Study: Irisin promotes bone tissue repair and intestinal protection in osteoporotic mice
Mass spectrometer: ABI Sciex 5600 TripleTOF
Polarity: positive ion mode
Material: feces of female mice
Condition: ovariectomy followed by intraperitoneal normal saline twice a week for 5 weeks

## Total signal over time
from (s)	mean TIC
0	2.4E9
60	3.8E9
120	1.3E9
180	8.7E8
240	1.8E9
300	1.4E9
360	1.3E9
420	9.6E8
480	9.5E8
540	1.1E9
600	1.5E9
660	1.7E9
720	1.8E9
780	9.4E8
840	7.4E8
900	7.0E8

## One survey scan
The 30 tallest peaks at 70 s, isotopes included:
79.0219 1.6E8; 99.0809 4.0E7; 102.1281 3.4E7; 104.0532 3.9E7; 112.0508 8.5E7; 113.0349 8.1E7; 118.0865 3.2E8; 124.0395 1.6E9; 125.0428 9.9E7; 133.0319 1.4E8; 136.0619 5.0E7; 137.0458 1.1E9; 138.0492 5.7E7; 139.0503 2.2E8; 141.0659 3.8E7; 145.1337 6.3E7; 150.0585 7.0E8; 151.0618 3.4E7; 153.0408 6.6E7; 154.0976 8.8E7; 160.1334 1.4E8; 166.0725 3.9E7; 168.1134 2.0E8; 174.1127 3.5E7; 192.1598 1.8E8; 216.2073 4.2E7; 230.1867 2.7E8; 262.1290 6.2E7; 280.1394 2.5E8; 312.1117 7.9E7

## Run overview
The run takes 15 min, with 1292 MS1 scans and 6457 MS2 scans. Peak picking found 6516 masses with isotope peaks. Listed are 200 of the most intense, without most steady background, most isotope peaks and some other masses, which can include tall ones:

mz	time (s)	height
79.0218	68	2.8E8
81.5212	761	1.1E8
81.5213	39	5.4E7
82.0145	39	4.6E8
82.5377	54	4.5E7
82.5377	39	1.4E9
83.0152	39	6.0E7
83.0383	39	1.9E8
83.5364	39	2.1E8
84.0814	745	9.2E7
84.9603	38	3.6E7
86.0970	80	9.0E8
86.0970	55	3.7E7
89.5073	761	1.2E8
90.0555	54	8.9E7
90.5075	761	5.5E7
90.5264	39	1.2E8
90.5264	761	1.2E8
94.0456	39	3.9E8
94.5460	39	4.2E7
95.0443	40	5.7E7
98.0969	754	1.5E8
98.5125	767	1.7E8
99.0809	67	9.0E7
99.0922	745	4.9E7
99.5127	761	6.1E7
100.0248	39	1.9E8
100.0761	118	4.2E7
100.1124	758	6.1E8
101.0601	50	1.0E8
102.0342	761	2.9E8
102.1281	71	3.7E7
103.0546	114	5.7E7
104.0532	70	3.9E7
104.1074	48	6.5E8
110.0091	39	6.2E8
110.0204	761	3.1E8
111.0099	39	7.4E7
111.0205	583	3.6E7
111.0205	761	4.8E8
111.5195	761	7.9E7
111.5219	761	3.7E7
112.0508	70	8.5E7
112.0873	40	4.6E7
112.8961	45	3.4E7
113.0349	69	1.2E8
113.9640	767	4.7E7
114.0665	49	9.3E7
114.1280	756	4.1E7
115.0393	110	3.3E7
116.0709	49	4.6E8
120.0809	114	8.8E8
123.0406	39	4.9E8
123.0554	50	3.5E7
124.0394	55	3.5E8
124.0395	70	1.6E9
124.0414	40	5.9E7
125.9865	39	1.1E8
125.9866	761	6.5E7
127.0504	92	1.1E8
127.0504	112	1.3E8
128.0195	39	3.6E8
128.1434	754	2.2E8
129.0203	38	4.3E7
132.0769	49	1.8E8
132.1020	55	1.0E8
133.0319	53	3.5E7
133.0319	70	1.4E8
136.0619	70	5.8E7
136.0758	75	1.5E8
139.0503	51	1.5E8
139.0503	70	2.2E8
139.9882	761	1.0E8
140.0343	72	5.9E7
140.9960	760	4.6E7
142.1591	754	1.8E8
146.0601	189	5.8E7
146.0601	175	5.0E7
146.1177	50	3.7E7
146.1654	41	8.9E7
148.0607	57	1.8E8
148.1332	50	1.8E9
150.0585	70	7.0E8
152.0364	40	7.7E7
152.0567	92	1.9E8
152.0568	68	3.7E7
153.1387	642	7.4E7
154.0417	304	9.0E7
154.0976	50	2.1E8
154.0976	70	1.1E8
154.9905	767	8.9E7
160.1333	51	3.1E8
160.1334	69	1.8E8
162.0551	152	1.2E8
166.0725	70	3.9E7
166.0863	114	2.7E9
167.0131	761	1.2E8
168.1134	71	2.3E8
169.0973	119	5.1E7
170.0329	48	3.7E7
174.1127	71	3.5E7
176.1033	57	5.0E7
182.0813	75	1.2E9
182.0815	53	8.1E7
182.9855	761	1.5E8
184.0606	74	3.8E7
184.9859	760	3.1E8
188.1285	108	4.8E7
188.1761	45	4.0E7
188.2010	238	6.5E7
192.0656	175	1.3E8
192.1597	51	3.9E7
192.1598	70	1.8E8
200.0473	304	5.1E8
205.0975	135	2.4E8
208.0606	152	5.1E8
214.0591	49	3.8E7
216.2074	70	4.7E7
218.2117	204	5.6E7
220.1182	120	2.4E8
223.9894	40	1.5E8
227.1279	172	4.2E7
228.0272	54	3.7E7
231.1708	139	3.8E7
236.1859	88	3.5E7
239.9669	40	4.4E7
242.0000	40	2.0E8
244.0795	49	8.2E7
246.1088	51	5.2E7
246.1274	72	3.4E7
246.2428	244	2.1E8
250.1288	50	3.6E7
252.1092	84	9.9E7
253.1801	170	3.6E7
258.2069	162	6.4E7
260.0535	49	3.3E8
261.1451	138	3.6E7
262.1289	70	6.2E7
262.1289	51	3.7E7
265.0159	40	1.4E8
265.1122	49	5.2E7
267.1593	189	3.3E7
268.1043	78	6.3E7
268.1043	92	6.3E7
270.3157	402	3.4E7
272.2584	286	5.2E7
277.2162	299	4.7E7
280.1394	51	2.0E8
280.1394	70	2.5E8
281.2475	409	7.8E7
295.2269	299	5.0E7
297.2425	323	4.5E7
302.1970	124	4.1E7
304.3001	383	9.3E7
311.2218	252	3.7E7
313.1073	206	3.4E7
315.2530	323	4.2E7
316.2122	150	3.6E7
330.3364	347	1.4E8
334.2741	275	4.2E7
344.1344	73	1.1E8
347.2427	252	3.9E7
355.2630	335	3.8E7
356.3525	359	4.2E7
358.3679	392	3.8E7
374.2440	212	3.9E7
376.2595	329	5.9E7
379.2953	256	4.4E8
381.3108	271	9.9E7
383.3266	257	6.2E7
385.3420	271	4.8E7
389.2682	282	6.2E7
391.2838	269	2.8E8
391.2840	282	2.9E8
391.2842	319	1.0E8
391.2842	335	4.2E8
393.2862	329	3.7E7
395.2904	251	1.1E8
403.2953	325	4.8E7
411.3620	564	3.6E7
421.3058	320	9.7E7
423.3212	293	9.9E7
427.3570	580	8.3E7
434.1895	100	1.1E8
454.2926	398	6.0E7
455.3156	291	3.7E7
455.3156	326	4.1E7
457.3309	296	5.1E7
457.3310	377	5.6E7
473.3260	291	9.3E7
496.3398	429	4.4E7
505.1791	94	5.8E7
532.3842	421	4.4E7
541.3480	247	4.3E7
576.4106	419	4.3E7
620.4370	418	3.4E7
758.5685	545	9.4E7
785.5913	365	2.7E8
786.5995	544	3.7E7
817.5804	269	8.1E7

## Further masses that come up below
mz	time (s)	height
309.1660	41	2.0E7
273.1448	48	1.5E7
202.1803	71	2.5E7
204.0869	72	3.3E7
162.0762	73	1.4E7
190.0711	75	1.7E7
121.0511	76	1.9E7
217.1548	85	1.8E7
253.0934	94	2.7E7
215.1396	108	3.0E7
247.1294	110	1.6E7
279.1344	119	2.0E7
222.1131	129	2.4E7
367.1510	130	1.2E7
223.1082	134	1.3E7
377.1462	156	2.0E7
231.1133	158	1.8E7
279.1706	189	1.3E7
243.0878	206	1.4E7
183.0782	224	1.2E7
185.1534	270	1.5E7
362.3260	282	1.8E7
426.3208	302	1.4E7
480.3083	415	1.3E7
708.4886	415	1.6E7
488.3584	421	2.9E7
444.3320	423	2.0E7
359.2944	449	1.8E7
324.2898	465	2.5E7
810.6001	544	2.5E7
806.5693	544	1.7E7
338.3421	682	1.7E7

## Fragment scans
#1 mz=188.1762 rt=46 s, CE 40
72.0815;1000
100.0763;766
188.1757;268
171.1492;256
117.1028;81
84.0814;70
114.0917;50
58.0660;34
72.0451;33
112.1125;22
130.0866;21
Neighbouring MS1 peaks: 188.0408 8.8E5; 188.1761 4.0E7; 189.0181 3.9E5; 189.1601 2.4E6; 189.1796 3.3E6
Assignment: N1-Acetylspermidine, C9H21N3O, [M+H]+, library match (level 2). SMILES CC(=O)NCCCNCCCCN Regioisomers cannot be ruled out by MS2.
Fragment ions: 58.0660: C3H8N+ | 72.0451: C3H6NO+ | 72.0815: C4H10N+ (*CCCCN) | 84.0814: C5H10N+ | 100.0763: C5H10NO+ (*CCCNC(C)=O) | 112.1125: C7H14N+ loss of C2H8N2O | 114.0917: C6H12NO+ loss of C3H10N2 | 117.1028: C5H13N2O+ (*NCCCNC(C)=O) | 171.1492: C9H19N2O+ loss of NH3 | 188.1757: C9H22N3O+ precursor

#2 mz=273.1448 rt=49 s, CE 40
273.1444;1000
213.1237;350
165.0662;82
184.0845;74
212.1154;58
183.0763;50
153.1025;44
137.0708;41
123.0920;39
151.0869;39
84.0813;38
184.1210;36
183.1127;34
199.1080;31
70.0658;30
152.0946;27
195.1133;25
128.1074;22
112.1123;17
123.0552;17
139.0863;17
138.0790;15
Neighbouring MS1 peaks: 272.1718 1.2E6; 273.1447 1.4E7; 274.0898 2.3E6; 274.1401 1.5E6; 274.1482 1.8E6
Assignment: [M+H]+ of C12H20N2O5; best candidate, uncertain: CCNC1=C(OC)C(=NCC(=O)O)CC(O)(CO)C1. Estimated probability 0.51.
Fragment ions: 70.0658: C4H8N+ | 84.0813: C5H10N+ | 112.1123: C7H14N+ | 123.0552: C6H7N2O+ | 123.0920: C7H11N2+ | 128.1074: C7H14NO+ | 137.0708: C7H9N2O+ | 139.0863: C7H11N2O+ | 151.0869: C8H11N2O+ | 153.1025: C8H13N2O+ | 183.0763: C8H11N2O3+ loss of C4H10O2 | 183.1127: C9H15N2O2+ loss of C3H6O3 | 184.0845: C8H12N2O3+• | 195.1133: C10H15N2O2+ loss of C2H6O3 | 199.1080: C9H15N2O3+ loss of C3H6O2 | 212.1154: C10H16N2O3+• | 213.1237: C10H17N2O3+ loss of C2H4O2 | 273.1444: C12H21N2O5+ precursor
Structure candidates for C12H20N2O5 [M+H]+, most likely first: CCNC1=C(OC)C(=NCC(=O)O)CC(O)(CO)C1: 51% | not listed: 49%

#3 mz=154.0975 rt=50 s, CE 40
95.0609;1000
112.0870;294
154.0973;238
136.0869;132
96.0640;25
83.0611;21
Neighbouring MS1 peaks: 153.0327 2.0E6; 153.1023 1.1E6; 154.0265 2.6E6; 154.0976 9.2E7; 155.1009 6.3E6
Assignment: [M+H]+, C7H11N3O, CC(O)=NCCc1cnc[nH]1, N-Acetylhistamine [level 2].
Fragment ions: 83.0611: C4H7N2+ (*Cc1cnc[nH]1) | 95.0609: C5H7N2+ (*CCc1cnc[nH]1) | 112.0870: C5H10N3+ loss of C2H2O | 136.0869: C7H10N3+ loss of H2O | 154.0973: C7H12N3O+ precursor

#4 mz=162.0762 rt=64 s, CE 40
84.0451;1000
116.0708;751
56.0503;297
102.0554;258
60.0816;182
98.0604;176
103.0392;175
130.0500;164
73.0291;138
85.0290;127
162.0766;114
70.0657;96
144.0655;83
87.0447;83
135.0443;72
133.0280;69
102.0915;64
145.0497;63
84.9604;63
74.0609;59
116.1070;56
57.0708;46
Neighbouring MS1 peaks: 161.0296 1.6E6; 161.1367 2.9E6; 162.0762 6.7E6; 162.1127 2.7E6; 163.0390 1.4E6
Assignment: C6H11NO4, [M+H]+: Glutamic acid gamma methyl ester or an isomer (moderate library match). COC(=O)CCC(N)C(=O)O.
Fragment ions: 56.0503: C3H6N+ | 84.0451: C4H6NO+ loss of C2H6O3 | 85.0290: C4H5O2+ loss of C2H7NO2 | 98.0604: C5H8NO+ loss of CH2O2 + H2O | 102.0554: C4H8NO2+ loss of C2H4O2 | 103.0392: C4H7O3+ loss of C2H5NO | 116.0708: C5H10NO2+ loss of CH2O2 | 130.0500: C5H8NO3+ loss of CH4O | 144.0655: C6H10NO3+ loss of H2O | 145.0497: C6H9O4+ loss of NH3 | 162.0766: C6H12NO4+ precursor

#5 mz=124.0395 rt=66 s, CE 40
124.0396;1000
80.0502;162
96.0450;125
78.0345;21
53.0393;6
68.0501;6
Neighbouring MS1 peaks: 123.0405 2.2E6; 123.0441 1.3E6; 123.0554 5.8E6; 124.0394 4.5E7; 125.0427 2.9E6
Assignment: [M+H]+ of nicotinic acid (C6H5NO2); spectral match. n1cccc(C(=O)O)c1 The spectrum does not separate it from Isonicotinic acid (O=C(O)c1ccncc1). Belongs to Organoheterocyclic compounds > Pyridines and derivatives.
Fragment ions: 53.0393: C4H5+ loss of C2HNO2 | 68.0501: C4H6N+ loss of C2O2 | 78.0345: C5H4N+ loss of CH2O2 | 80.0502: C5H6N+ loss of CO2 | 96.0450: C5H6NO+ loss of CO | 124.0396: C6H6NO2+ precursor

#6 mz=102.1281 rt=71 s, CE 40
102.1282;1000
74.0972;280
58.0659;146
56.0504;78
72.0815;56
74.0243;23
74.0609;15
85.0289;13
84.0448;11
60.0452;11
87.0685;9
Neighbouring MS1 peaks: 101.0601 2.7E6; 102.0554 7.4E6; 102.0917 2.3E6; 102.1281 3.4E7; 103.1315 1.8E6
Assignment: [M+H]+ of C6H15N, probably Triethylamine, CCN(CC)CC. Estimated probability 0.77.
Fragment ions: 58.0659: C3H8N+ loss of C3H8 | 72.0815: C4H10N+ loss of C2H6 | 74.0972: C4H12N+ loss of C2H4 | 102.1282: C6H16N+ precursor
Structure candidates for C6H15N [M+H]+, most likely first: Triethylamine, CCN(CC)CC: 77% | not listed: 23%

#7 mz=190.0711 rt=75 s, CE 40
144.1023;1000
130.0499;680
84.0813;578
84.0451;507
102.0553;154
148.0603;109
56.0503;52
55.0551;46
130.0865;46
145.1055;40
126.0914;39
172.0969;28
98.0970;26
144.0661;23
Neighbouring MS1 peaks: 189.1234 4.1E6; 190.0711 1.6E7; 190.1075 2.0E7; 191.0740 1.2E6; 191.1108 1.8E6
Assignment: [M+H]+ of C7H11NO5; best candidate, uncertain: N-acetyl-dl-glutamic acid, CC(=O)NC(CCC(=O)O)C(=O)O. Estimated probability 0.56. Class: Carboxylic acids and derivatives. The spectrum may be mixed.
Fragment ions: 55.0551: C4H7+ | 56.0503: C3H6N+ | 84.0451: C4H6NO+ | 84.0813: C5H10N+ | 102.0553: C4H8NO2+ loss of C3H4O3 | 130.0499: C5H8NO3+ loss of C2H4O2 | 148.0603: C5H10NO4+ loss of C2H2O
Structure candidates for C7H11NO5 [M+H]+, most likely first: N-acetyl-dl-glutamic acid, CC(=O)NC(CCC(=O)O)C(=O)O: 56% | not listed: 44%

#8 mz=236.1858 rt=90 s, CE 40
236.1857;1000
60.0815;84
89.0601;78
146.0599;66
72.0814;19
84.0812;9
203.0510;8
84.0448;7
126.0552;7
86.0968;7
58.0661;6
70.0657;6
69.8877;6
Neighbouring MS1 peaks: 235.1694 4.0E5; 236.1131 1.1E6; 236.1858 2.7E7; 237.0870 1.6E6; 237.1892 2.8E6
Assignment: [M]+ of C11H26NO4; best candidate, uncertain: C[N+](C)(C)CCOCCOCCOCCO. Estimated probability 0.65. Class: Organonitrogen compounds.
Fragment ions: 58.0661: C3H8N+ | 60.0815: C3H10N+ | 70.0657: C4H8N+ | 72.0814: C4H10N+ | 84.0448: C4H6NO+ | 84.0812: C5H10N+ | 86.0968: C5H12N+ | 89.0601: C4H9O2+ | 236.1857: C11H26NO4+ precursor
Structure candidates for C11H26NO4 [M]+, most likely first: C[N+](C)(C)CCOCCOCCOCCO: 65% | not listed: 35%

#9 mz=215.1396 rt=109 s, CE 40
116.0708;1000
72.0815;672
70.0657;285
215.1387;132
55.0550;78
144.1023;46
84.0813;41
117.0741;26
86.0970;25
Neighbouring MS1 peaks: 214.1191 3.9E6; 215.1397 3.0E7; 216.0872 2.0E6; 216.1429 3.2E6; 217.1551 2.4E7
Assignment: C10H18N2O3, seen as [M+H]+. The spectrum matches Valylproline, CC(C)C(N)C(=O)N1CCCC1C(=O)O (MSI level 2). (Carboxylic acids and derivatives).
Fragment ions: 55.0550: C4H7+ | 70.0657: C4H8N+ pyrrolinium (proline/pyrrolidine immonium) | 72.0815: C4H10N+ valine immonium | 84.0813: C5H10N+ | 86.0970: C5H12N+ | 116.0708: C5H10NO2+ (*N1CCCC1C(=O)O) | 215.1387: C10H19N2O3+ precursor

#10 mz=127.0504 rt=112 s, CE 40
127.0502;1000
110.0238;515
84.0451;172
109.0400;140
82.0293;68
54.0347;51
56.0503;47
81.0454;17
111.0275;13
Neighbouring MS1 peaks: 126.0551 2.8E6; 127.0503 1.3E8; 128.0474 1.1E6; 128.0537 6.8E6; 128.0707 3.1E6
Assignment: [M+H]+ of Thymine (C5H6N2O2); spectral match. Cc1c[nH]c(=O)[nH]c1=O.
Fragment ions: 54.0347: C3H4N+ loss of C2H3NO2 | 56.0503: C3H6N+ loss of C2HNO2 | 81.0454: C4H5N2+ loss of CH2O2 | 82.0293: C4H4NO+ loss of CH3NO | 84.0451: C4H6NO+ loss of HNCO | 109.0400: C5H5N2O+ loss of H2O | 110.0238: C5H4NO2+ loss of NH3 | 127.0502: C5H7N2O2+ precursor

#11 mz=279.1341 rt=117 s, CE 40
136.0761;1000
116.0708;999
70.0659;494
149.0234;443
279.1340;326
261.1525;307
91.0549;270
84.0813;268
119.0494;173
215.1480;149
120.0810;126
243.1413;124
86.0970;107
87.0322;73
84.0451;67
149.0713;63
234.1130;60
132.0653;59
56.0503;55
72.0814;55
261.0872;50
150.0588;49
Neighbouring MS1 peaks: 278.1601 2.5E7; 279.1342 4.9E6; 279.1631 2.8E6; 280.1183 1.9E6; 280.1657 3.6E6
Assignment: [M+H]+ of C14H18N2O4. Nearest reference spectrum tyrosyl-proline, NC(Cc1ccc(O)cc1)C(=O)N1CCCC1C(=O)O; the fit is partial, so an isomer is as likely. Belongs to Organic acids and derivatives > Carboxylic acids and derivatives.
Fragment ions: 70.0659: C4H8N+ | 72.0814: C4H10N+ | 84.0451: C4H6NO+ | 84.0813: C5H10N+ | 86.0970: C5H12N+ | 91.0549: C7H7+ | 116.0708: C5H10NO2+ | 119.0494: C8H7O+ | 120.0810: C8H10N+ | 136.0761: C8H10NO+ | 149.0234: C8H5O3+ | 234.1130: C13H16NO3+ loss of CH3NO | 279.1340: C14H19N2O4+ precursor

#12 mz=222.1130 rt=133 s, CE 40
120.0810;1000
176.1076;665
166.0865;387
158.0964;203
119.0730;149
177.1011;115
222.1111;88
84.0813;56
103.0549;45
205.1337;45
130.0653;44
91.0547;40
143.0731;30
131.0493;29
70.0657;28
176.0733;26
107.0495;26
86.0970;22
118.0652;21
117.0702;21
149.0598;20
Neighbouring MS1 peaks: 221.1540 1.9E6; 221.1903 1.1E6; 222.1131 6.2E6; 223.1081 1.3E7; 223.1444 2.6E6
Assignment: Level 3: C12H15NO3 | [M+H]+ | c1(CC(NC(=O)CC)C(=O)O)ccccc1 or isomer.
Fragment ions: 103.0549: C8H7+ | 107.0495: C7H7O+ | 120.0810: C8H10N+ | 131.0493: C9H7O+ loss of C3H9NO2 | 149.0598: C9H9O2+ loss of C3H7NO | 166.0865: C9H12NO2+ loss of C3H4O | 176.1076: C11H14NO+ loss of CH2O2 | 222.1111: C12H16NO3+ precursor

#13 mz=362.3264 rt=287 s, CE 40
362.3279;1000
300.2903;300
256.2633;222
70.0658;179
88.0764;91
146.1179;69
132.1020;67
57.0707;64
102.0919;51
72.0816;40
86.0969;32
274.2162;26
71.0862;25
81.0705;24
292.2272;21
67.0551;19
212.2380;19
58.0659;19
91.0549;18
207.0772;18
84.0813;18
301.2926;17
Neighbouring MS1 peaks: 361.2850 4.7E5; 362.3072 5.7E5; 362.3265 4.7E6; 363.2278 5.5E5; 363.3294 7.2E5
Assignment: [M+H]+ of C20H43NO4; a weak lead is CCCCCCCCCCCCN(CCOCCO)CCOCCO or something close to it. Estimated probability 0.61. Class: Organonitrogen compounds.
Fragment ions: 57.0707: C4H9+ | 58.0659: C3H8N+ | 67.0551: C5H7+ | 70.0658: C4H8N+ | 71.0862: C5H11+ | 72.0816: C4H10N+ | 81.0705: C6H9+ | 84.0813: C5H10N+ | 86.0969: C5H12N+ | 88.0764: C4H10NO+ | 91.0549: C7H7+ | 102.0919: C5H12NO+ | 132.1020: C6H14NO2+ | 146.1179: C7H16NO2+ | 212.2380: C14H30N+ | 300.2903: C18H38NO2+ loss of C2H6O2 | 362.3279: C20H44NO4+ precursor

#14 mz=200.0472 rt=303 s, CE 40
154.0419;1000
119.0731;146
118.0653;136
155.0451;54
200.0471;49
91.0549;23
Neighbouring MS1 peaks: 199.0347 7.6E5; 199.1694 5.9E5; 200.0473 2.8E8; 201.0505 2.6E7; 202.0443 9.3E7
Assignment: Putatively Fenclonine (C9H10ClNO2, [M+H]+): c1cc(Cl)ccc1CC(N)C(=O)O. (Carboxylic acids and derivatives).
Fragment ions: 118.0653: C8H8N+ loss of CH3ClO2 | 119.0731: C8H9N+• | 154.0419: C8H9ClN+ loss of CH2O2 | 200.0471: C9H11ClNO2+ precursor

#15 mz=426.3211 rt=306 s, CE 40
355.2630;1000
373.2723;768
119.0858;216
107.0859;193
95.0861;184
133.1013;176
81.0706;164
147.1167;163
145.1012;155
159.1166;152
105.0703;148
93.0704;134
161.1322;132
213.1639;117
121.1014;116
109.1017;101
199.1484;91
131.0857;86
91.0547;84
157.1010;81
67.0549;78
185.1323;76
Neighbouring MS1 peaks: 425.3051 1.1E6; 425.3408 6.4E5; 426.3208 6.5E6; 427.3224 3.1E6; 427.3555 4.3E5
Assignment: [M+NH4]+ of C24H40O5; best candidate, uncertain: cholic acid, CC(CCC(=O)O)C1CCC2C3C(O)CC4CC(O)CCC4(C)C3CC(O)C12C. Estimated probability 0.56. Class: Steroids and steroid derivatives.
Fragment ions: 67.0549: C5H7+ | 81.0706: C6H9+ | 91.0547: C7H7+ | 93.0704: C7H9+ | 95.0861: C7H11+ | 105.0703: C8H9+ | 107.0859: C8H11+ | 109.1017: C8H13+ | 119.0858: C9H11+ | 121.1014: C9H13+ | 131.0857: C10H11+ | 133.1013: C10H13+ | 145.1012: C11H13+ | 147.1167: C11H15+ | 157.1010: C12H13+ | 159.1166: C12H15+ | 161.1322: C12H17+ | 185.1323: C14H17+ | 199.1484: C15H19+ | 213.1639: C16H21+
Structure candidates for C24H40O5 [M+NH4]+, most likely first: cholic acid, CC(CCC(=O)O)C1CCC2C3C(O)CC4CC(O)CCC4(C)C3CC(O)C12C: 56% | Muricholic acid, CC(CCC(=O)O)C1CCC2C3C(O)C(O)C4CC(O)CCC4(C)C3CCC12C: 7% | not listed: 37%

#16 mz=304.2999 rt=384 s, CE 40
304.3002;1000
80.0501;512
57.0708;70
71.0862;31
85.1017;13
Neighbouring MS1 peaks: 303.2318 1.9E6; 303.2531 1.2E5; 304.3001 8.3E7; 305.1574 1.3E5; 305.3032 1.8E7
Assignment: [M]+ of C21H38N: Cetylpyridinium, CCCCCCCCCCCCCCCC[n+]1ccccc1, or an isomer much like it. Estimated probability 0.98. Class: Pyridines and derivatives.
Fragment ions: 57.0708: C4H9+ | 71.0862: C5H11+ | 80.0501: C5H6N+ | 304.3002: C21H38N+ precursor

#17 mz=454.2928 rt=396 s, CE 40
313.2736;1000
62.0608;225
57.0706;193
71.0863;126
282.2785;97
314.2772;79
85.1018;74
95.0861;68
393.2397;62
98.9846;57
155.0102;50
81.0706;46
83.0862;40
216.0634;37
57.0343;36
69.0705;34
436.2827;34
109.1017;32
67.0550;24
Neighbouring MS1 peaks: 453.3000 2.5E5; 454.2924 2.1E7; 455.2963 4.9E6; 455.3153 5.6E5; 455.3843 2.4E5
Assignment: [M+H]+ of LPE 16:0, C21H44NO7P (rule-based lipid annotation). The spectrum gives chain length, not branching or attachment site.
Fragment ions: 57.0706: C4H9+ | 62.0608: C2H8NO+ | 71.0863: C5H11+ | 81.0706: C6H9+ | 85.1018: C6H13+ | 95.0861: C7H11+ | 98.9846: H4O4P+ | 155.0102: C3H8O5P+

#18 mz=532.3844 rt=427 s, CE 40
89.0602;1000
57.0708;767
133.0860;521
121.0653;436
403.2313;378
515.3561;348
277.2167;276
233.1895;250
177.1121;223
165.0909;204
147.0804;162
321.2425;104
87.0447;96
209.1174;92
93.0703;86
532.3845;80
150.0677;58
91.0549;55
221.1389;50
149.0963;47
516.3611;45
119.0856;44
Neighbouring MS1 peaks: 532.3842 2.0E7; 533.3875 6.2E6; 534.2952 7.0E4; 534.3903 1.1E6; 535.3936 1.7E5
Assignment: [M+NH4]+ of C28H50O8; best candidate, uncertain: CC(C)(C)CC(C)(C)c1ccc(OCCOCCOCCOCCOCCOCCOCCO)cc1. Estimated probability 0.54. Class: Benzene and substituted derivatives.
Fragment ions: 57.0708: C4H9+ | 87.0447: C4H7O2+ | 91.0549: C7H7+ | 93.0703: C7H9+ | 119.0856: C9H11+ | 121.0653: C8H9O+ | 147.0804: C10H11O+ | 149.0963: C10H13O+ | 165.0909: C10H13O2+ | 209.1174: C12H17O3+ | 277.2167: C18H29O2+ | 532.3845: C28H54NO8+ precursor
Structure candidates for C28H50O8 [M+NH4]+, most likely first: CC(C)(C)CC(C)(C)c1ccc(OCCOCCOCCOCCOCCOCCOCCO)cc1: 54% | not listed: 46%

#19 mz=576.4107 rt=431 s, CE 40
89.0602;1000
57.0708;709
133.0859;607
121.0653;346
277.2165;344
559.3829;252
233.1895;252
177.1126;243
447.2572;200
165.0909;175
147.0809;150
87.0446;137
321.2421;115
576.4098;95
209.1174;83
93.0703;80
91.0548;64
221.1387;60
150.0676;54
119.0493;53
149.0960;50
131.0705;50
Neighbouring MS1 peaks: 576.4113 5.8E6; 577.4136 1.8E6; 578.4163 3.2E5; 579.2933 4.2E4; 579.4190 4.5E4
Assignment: [M+NH4]+ of C30H54O9; a weak lead is Anapoe-X-114, CC(C)(C)CC(C)(C)c1ccc(OCCOCCOCCOCCOCCOCCOCCOCCO)cc1 or something close to it. Estimated probability 0.52.
Fragment ions: 57.0708: C4H9+ | 87.0446: C4H7O2+ | 89.0602: C4H9O2+ | 91.0548: C7H7+ | 93.0703: C7H9+ | 119.0493: C8H7O+ | 121.0653: C8H9O+ | 131.0705: C6H11O3+ | 133.0859: C6H13O3+ | 147.0809: C10H11O+ | 149.0960: C10H13O+ | 165.0909: C10H13O2+ | 177.1126: C8H17O4+ | 209.1174: C12H17O3+ | 221.1387: C10H21O5+ | 277.2165: C18H29O2+ | 576.4098: C30H58NO9+ precursor
Structure candidates for C30H54O9 [M+NH4]+, most likely first: Anapoe-X-114, CC(C)(C)CC(C)(C)c1ccc(OCCOCCOCCOCCOCCOCCOCCOCCO)cc1: 37% | CCCCCCCCc1ccc(OCCOCCOCCOCCOCCOCCOCCOCCO)cc1: 11% | not listed: 52%

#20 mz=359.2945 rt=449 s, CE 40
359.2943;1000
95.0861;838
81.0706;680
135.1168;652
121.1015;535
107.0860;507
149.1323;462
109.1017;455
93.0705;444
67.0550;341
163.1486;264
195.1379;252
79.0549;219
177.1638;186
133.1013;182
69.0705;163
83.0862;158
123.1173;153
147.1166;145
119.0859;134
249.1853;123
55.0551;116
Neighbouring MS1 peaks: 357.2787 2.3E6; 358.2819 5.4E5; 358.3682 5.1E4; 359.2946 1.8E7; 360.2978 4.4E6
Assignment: Neutral formula C24H40O3 ([M+H-H2O]+); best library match Lithocholic acid, SMILES CC(CCC(=O)O)C1CCC2C3CCC4CC(O)CCC4(C)C3CCC12C. Regioisomers cannot be ruled out by MS2. Compound class: Steroids and steroid derivatives.
Fragment ions: 55.0551: C4H7+ | 67.0550: C5H7+ | 69.0705: C5H9+ | 79.0549: C6H7+ | 81.0706: C6H9+ | 83.0862: C6H11+ | 93.0705: C7H9+ | 95.0861: C7H11+ | 107.0860: C8H11+ | 109.1017: C8H13+ | 119.0859: C9H11+ | 121.1015: C9H13+ | 123.1173: C9H15+ | 133.1013: C10H13+ | 135.1168: C10H15+ | 147.1166: C11H15+ | 149.1323: C11H17+ | 163.1486: C12H19+ | 177.1638: C13H21+ | 195.1379: C12H19O2+ | 249.1853: C16H25O2+ | 359.2943: C24H39O2+ precursor

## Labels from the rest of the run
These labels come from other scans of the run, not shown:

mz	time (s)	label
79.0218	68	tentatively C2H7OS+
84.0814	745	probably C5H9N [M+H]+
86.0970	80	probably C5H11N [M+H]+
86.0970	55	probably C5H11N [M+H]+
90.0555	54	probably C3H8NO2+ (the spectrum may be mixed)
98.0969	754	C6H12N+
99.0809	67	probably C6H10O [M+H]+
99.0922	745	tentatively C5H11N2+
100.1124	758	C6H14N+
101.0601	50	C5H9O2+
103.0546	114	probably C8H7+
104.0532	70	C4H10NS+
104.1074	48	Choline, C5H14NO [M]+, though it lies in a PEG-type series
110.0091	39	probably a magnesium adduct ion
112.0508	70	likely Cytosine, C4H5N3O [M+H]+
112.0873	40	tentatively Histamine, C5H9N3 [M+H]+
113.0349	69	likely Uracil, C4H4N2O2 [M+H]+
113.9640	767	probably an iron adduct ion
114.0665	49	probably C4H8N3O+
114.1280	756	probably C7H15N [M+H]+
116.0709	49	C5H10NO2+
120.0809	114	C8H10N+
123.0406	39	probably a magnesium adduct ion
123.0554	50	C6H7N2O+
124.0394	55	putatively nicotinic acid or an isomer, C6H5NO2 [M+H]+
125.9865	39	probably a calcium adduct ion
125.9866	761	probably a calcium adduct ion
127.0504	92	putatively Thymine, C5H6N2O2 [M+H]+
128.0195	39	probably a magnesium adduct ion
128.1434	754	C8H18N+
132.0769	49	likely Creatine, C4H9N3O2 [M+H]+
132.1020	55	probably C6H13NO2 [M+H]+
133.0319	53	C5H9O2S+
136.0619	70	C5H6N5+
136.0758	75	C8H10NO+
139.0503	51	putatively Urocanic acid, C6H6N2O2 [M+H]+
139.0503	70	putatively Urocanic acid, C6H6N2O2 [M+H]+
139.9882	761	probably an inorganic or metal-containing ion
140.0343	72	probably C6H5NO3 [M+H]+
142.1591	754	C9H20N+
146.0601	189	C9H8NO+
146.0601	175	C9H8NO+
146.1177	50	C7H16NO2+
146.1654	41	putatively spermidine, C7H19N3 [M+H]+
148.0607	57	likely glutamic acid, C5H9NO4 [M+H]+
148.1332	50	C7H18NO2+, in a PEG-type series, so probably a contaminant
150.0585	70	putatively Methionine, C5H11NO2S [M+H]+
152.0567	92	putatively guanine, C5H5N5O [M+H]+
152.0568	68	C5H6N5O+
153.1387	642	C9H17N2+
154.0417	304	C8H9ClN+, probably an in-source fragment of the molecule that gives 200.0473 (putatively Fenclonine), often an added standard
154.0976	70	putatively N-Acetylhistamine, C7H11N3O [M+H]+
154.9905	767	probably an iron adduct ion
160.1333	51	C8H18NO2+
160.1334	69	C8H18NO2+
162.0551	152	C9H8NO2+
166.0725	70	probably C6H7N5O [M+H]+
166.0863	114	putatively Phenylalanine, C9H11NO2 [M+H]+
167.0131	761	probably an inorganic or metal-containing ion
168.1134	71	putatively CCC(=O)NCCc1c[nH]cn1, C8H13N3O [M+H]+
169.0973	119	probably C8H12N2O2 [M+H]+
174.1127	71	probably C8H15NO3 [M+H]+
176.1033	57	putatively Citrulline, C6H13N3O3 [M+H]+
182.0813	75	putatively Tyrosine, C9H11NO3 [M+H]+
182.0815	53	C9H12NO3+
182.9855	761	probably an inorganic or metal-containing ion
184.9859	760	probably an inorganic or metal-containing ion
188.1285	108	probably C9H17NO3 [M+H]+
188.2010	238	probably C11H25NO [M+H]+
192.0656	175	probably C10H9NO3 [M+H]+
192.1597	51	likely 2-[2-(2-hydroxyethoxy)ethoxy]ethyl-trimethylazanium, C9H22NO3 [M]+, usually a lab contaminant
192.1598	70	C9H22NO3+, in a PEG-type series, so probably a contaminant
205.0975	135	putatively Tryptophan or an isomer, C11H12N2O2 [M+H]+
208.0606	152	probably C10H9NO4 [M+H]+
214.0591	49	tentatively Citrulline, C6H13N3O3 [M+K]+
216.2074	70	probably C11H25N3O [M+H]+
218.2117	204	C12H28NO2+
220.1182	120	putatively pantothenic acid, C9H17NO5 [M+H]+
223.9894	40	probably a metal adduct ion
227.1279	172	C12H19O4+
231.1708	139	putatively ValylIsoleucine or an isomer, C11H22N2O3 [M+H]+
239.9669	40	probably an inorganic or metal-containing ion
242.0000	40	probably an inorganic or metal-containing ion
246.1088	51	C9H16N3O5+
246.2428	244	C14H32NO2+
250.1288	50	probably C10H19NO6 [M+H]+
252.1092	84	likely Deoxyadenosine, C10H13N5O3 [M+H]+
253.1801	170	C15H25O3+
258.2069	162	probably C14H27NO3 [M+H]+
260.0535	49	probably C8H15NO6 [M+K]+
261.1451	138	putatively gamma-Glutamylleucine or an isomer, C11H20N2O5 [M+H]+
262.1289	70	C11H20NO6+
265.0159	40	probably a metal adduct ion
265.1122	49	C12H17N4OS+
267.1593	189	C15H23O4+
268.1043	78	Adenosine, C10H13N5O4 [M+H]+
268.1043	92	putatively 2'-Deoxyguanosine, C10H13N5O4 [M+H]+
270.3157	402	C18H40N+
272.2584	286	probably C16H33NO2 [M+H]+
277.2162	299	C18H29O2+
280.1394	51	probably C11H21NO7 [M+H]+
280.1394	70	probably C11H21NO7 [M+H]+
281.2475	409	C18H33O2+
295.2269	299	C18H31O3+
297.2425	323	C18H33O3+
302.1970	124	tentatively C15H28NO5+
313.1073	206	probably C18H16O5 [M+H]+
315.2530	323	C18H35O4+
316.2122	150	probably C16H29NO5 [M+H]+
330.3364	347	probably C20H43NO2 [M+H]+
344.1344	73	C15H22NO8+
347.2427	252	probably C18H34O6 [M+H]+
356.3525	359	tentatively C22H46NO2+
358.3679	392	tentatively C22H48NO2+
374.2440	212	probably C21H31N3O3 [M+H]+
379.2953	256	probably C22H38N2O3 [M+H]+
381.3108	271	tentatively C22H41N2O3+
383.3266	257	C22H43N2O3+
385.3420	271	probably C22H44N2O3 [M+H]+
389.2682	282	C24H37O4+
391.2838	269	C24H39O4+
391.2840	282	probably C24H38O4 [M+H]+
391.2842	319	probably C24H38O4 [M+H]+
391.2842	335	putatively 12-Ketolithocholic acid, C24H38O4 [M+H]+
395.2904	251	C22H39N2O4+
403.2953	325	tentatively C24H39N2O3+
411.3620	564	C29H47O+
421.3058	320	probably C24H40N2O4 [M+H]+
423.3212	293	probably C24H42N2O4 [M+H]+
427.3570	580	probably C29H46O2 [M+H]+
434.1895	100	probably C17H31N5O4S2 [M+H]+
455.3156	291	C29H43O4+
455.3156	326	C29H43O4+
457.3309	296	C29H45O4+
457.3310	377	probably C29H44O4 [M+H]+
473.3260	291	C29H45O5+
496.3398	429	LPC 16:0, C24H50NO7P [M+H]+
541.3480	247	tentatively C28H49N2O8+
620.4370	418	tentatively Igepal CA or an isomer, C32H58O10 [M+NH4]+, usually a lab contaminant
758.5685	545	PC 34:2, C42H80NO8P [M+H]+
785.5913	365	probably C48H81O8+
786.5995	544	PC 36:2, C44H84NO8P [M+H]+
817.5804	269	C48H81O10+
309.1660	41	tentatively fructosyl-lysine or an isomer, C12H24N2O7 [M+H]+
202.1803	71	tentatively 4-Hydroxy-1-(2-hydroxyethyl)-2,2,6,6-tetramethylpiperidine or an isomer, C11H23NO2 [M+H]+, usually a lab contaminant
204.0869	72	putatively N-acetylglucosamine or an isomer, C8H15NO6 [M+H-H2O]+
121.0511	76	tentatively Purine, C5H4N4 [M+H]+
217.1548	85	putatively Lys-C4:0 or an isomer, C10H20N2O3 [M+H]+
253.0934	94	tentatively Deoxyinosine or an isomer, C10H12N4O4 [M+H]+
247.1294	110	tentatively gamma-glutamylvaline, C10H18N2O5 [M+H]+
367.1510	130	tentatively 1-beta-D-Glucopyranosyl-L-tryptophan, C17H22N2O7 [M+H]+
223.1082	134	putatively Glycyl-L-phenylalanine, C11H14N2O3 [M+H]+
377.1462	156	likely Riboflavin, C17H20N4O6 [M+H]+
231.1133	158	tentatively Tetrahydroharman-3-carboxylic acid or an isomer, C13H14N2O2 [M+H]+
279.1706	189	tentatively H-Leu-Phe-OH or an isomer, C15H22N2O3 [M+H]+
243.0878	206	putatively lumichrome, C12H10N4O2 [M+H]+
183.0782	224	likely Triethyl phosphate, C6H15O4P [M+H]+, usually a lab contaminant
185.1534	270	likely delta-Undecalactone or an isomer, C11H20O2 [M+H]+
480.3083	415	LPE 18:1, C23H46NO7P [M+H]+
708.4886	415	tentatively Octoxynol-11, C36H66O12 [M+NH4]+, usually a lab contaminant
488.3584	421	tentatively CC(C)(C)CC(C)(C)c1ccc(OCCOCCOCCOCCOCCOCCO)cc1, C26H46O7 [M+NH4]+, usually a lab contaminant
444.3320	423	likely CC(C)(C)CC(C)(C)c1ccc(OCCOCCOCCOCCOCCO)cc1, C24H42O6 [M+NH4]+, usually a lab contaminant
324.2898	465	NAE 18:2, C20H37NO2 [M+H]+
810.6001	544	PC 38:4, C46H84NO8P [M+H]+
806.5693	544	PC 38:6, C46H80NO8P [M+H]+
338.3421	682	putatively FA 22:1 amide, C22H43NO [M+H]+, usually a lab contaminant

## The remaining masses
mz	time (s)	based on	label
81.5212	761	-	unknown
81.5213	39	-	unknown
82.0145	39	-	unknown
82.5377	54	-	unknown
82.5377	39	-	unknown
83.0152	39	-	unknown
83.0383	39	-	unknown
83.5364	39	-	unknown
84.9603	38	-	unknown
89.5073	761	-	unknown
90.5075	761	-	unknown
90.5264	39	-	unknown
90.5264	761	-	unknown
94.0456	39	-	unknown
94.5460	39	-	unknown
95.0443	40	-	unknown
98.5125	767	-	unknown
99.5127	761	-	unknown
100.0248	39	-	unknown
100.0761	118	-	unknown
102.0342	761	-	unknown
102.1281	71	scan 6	likely Triethylamine, C6H15N [M+H]+, usually a lab contaminant
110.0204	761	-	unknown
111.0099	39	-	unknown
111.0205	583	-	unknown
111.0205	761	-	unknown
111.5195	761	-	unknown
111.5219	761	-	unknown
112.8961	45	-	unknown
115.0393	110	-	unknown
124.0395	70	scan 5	putatively nicotinic acid or an isomer, C6H5NO2 [M+H]+
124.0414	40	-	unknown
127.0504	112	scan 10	putatively Thymine, C5H6N2O2 [M+H]+
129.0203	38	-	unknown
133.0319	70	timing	probably [M+H-NH3]+ of the molecule that gives 150.0585 (putatively Methionine)
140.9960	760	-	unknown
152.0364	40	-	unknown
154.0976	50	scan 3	putatively N-Acetylhistamine, C7H11N3O [M+H]+
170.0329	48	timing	probably [M+K]+ of the molecule that gives 132.0769 (likely Creatine)
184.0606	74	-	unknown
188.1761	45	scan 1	putatively N1-Acetylspermidine, C9H21N3O [M+H]+
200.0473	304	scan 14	putatively Fenclonine, C9H10ClNO2 [M+H]+, often an added standard
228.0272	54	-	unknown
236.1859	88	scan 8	tentatively C[N+](C)(C)CCOCCOCCOCCO, C11H26NO4 [M]+, usually a lab contaminant
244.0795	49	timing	probably [M+Na]+ of the molecule that gives 260.0535 (C8H15NO6)
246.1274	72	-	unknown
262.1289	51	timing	probably [M+H-H2O]+ of the molecule that gives 280.1394 (C11H21NO7)
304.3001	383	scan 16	Cetylpyridinium or an isomer, C21H38N [M]+, usually a lab contaminant
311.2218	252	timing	probably [M+H-2H2O]+ of the molecule that gives 347.2427 (C18H34O6)
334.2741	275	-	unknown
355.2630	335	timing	probably [M+H-2H2O]+ of the molecule that gives 391.2842 (putatively 12-Ketolithocholic acid)
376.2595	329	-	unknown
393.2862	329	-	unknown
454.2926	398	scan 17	LPE 16:0, C21H44NO7P [M+H]+
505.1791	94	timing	probably [2M+H]+ of the molecule that gives 253.0934 (tentatively Deoxyinosine or an isomer)
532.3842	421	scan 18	tentatively CC(C)(C)CC(C)(C)c1ccc(OCCOCCOCCOCCOCCOCCOCCO)cc1, C28H50O8 [M+NH4]+, usually a lab contaminant
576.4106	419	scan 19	tentatively Anapoe-X-114 or an isomer, C30H54O9 [M+NH4]+, usually a lab contaminant
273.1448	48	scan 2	tentatively CCNC1=C(OC)C(=NCC(=O)O)CC(O)(CO)C1, C12H20N2O5 [M+H]+
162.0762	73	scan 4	tentatively Glutamic acid gamma methyl ester or an isomer, C6H11NO4 [M+H]+
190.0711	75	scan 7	tentatively N-acetyl-dl-glutamic acid, C7H11NO5 [M+H]+ (the spectrum may be mixed)
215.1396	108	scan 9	putatively Valylproline, C10H18N2O3 [M+H]+
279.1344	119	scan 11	tentatively tyrosyl-proline or an isomer, C14H18N2O4 [M+H]+
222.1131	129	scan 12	tentatively CCC(=O)NC(Cc1ccccc1)C(=O)O or an isomer, C12H15NO3 [M+H]+
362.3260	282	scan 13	tentatively CCCCCCCCCCCCN(CCOCCO)CCOCCO or an isomer, C20H43NO4 [M+H]+, usually a lab contaminant
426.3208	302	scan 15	tentatively cholic acid, C24H40O5 [M+NH4]+
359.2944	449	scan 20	putatively Lithocholic acid, C24H40O3 [M+H-H2O]+

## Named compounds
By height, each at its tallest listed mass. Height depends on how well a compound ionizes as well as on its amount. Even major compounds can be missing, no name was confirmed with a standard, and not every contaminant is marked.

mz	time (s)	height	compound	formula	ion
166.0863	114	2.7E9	putatively Phenylalanine	C9H11NO2	[M+H]+
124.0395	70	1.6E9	putatively nicotinic acid or an isomer	C6H5NO2	[M+H]+
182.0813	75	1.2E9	putatively Tyrosine	C9H11NO3	[M+H]+
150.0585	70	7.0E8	putatively Methionine	C5H11NO2S	[M+H]+
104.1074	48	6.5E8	Choline	C5H14NO	[M]+
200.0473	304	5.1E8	putatively Fenclonine, often an added standard	C9H10ClNO2	[M+H]+
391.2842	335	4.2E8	putatively 12-Ketolithocholic acid	C24H38O4	[M+H]+
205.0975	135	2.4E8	putatively Tryptophan or an isomer	C11H12N2O2	[M+H]+
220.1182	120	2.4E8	putatively pantothenic acid	C9H17NO5	[M+H]+
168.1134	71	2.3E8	putatively CCC(=O)NCCc1c[nH]cn1	C8H13N3O	[M+H]+
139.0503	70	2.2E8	putatively Urocanic acid	C6H6N2O2	[M+H]+
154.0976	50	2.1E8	putatively N-Acetylhistamine	C7H11N3O	[M+H]+
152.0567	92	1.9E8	putatively guanine	C5H5N5O	[M+H]+
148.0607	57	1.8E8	likely glutamic acid	C5H9NO4	[M+H]+
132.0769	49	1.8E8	likely Creatine	C4H9N3O2	[M+H]+
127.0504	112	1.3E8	putatively Thymine	C5H6N2O2	[M+H]+
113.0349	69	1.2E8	likely Uracil	C4H4N2O2	[M+H]+
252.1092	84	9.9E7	likely Deoxyadenosine	C10H13N5O3	[M+H]+
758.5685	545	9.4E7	PC 34:2	C42H80NO8P	[M+H]+
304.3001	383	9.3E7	Cetylpyridinium or an isomer, usually a lab contaminant	C21H38N	[M]+
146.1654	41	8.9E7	putatively spermidine	C7H19N3	[M+H]+
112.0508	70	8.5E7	likely Cytosine	C4H5N3O	[M+H]+
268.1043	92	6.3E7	putatively 2'-Deoxyguanosine	C10H13N5O4	[M+H]+
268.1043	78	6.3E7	Adenosine	C10H13N5O4	[M+H]+
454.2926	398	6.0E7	LPE 16:0	C21H44NO7P	[M+H]+
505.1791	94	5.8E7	tentatively Deoxyinosine or an isomer	C10H12N4O4	probably [2M+H]+
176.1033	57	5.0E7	putatively Citrulline	C6H13N3O3	[M+H]+
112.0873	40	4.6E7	tentatively Histamine	C5H9N3	[M+H]+
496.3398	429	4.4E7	LPC 16:0	C24H50NO7P	[M+H]+
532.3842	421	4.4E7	tentatively CC(C)(C)CC(C)(C)c1ccc(OCCOCCOCCOCCOCCOCCOCCO)cc1, usually a lab contaminant	C28H50O8	[M+NH4]+
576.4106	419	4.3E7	tentatively Anapoe-X-114 or an isomer, usually a lab contaminant	C30H54O9	[M+NH4]+
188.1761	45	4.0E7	putatively N1-Acetylspermidine	C9H21N3O	[M+H]+
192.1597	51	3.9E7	likely 2-[2-(2-hydroxyethoxy)ethoxy]ethyl-trimethylazanium, usually a lab contaminant	C9H22NO3	[M]+
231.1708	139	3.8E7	putatively ValylIsoleucine or an isomer	C11H22N2O3	[M+H]+
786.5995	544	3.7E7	PC 36:2	C44H84NO8P	[M+H]+
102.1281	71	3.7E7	likely Triethylamine, usually a lab contaminant	C6H15N	[M+H]+
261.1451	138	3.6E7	putatively gamma-Glutamylleucine or an isomer	C11H20N2O5	[M+H]+
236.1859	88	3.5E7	tentatively C[N+](C)(C)CCOCCOCCOCCO, usually a lab contaminant	C11H26NO4	[M]+
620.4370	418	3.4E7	tentatively Igepal CA or an isomer, usually a lab contaminant	C32H58O10	[M+NH4]+
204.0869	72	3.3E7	putatively N-acetylglucosamine or an isomer	C8H15NO6	[M+H-H2O]+
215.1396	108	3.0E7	putatively Valylproline	C10H18N2O3	[M+H]+
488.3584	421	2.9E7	tentatively CC(C)(C)CC(C)(C)c1ccc(OCCOCCOCCOCCOCCOCCO)cc1, usually a lab contaminant	C26H46O7	[M+NH4]+
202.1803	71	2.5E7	tentatively 4-Hydroxy-1-(2-hydroxyethyl)-2,2,6,6-tetramethylpiperidine or an isomer, usually a lab contaminant	C11H23NO2	[M+H]+
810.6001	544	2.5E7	PC 38:4	C46H84NO8P	[M+H]+
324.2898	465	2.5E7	NAE 18:2	C20H37NO2	[M+H]+
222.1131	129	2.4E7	tentatively CCC(=O)NC(Cc1ccccc1)C(=O)O or an isomer	C12H15NO3	[M+H]+
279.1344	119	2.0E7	tentatively tyrosyl-proline or an isomer	C14H18N2O4	[M+H]+
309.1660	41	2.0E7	tentatively fructosyl-lysine or an isomer	C12H24N2O7	[M+H]+
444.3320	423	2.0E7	likely CC(C)(C)CC(C)(C)c1ccc(OCCOCCOCCOCCOCCO)cc1, usually a lab contaminant	C24H42O6	[M+NH4]+
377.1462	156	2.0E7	likely Riboflavin	C17H20N4O6	[M+H]+
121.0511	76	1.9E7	tentatively Purine	C5H4N4	[M+H]+
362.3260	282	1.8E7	tentatively CCCCCCCCCCCCN(CCOCCO)CCOCCO or an isomer, usually a lab contaminant	C20H43NO4	[M+H]+
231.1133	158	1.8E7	tentatively Tetrahydroharman-3-carboxylic acid or an isomer	C13H14N2O2	[M+H]+
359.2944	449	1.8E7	putatively Lithocholic acid	C24H40O3	[M+H-H2O]+
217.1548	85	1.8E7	putatively Lys-C4:0 or an isomer	C10H20N2O3	[M+H]+
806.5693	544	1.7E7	PC 38:6	C46H80NO8P	[M+H]+
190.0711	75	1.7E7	tentatively N-acetyl-dl-glutamic acid (the spectrum may be mixed)	C7H11NO5	[M+H]+
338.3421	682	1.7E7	putatively FA 22:1 amide, usually a lab contaminant	C22H43NO	[M+H]+
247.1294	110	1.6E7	tentatively gamma-glutamylvaline	C10H18N2O5	[M+H]+
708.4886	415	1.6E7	tentatively Octoxynol-11, usually a lab contaminant	C36H66O12	[M+NH4]+
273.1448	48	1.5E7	tentatively CCNC1=C(OC)C(=NCC(=O)O)CC(O)(CO)C1	C12H20N2O5	[M+H]+
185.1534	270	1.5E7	likely delta-Undecalactone or an isomer	C11H20O2	[M+H]+
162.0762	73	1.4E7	tentatively Glutamic acid gamma methyl ester or an isomer	C6H11NO4	[M+H]+
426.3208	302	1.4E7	tentatively cholic acid	C24H40O5	[M+NH4]+
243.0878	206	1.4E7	putatively lumichrome	C12H10N4O2	[M+H]+
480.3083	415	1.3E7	LPE 18:1	C23H46NO7P	[M+H]+
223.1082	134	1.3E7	putatively Glycyl-L-phenylalanine	C11H14N2O3	[M+H]+
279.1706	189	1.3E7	tentatively H-Leu-Phe-OH or an isomer	C15H22N2O3	[M+H]+
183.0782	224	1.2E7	likely Triethyl phosphate, usually a lab contaminant	C6H15O4P	[M+H]+
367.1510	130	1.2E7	tentatively 1-beta-D-Glucopyranosyl-L-tryptophan	C17H22N2O7	[M+H]+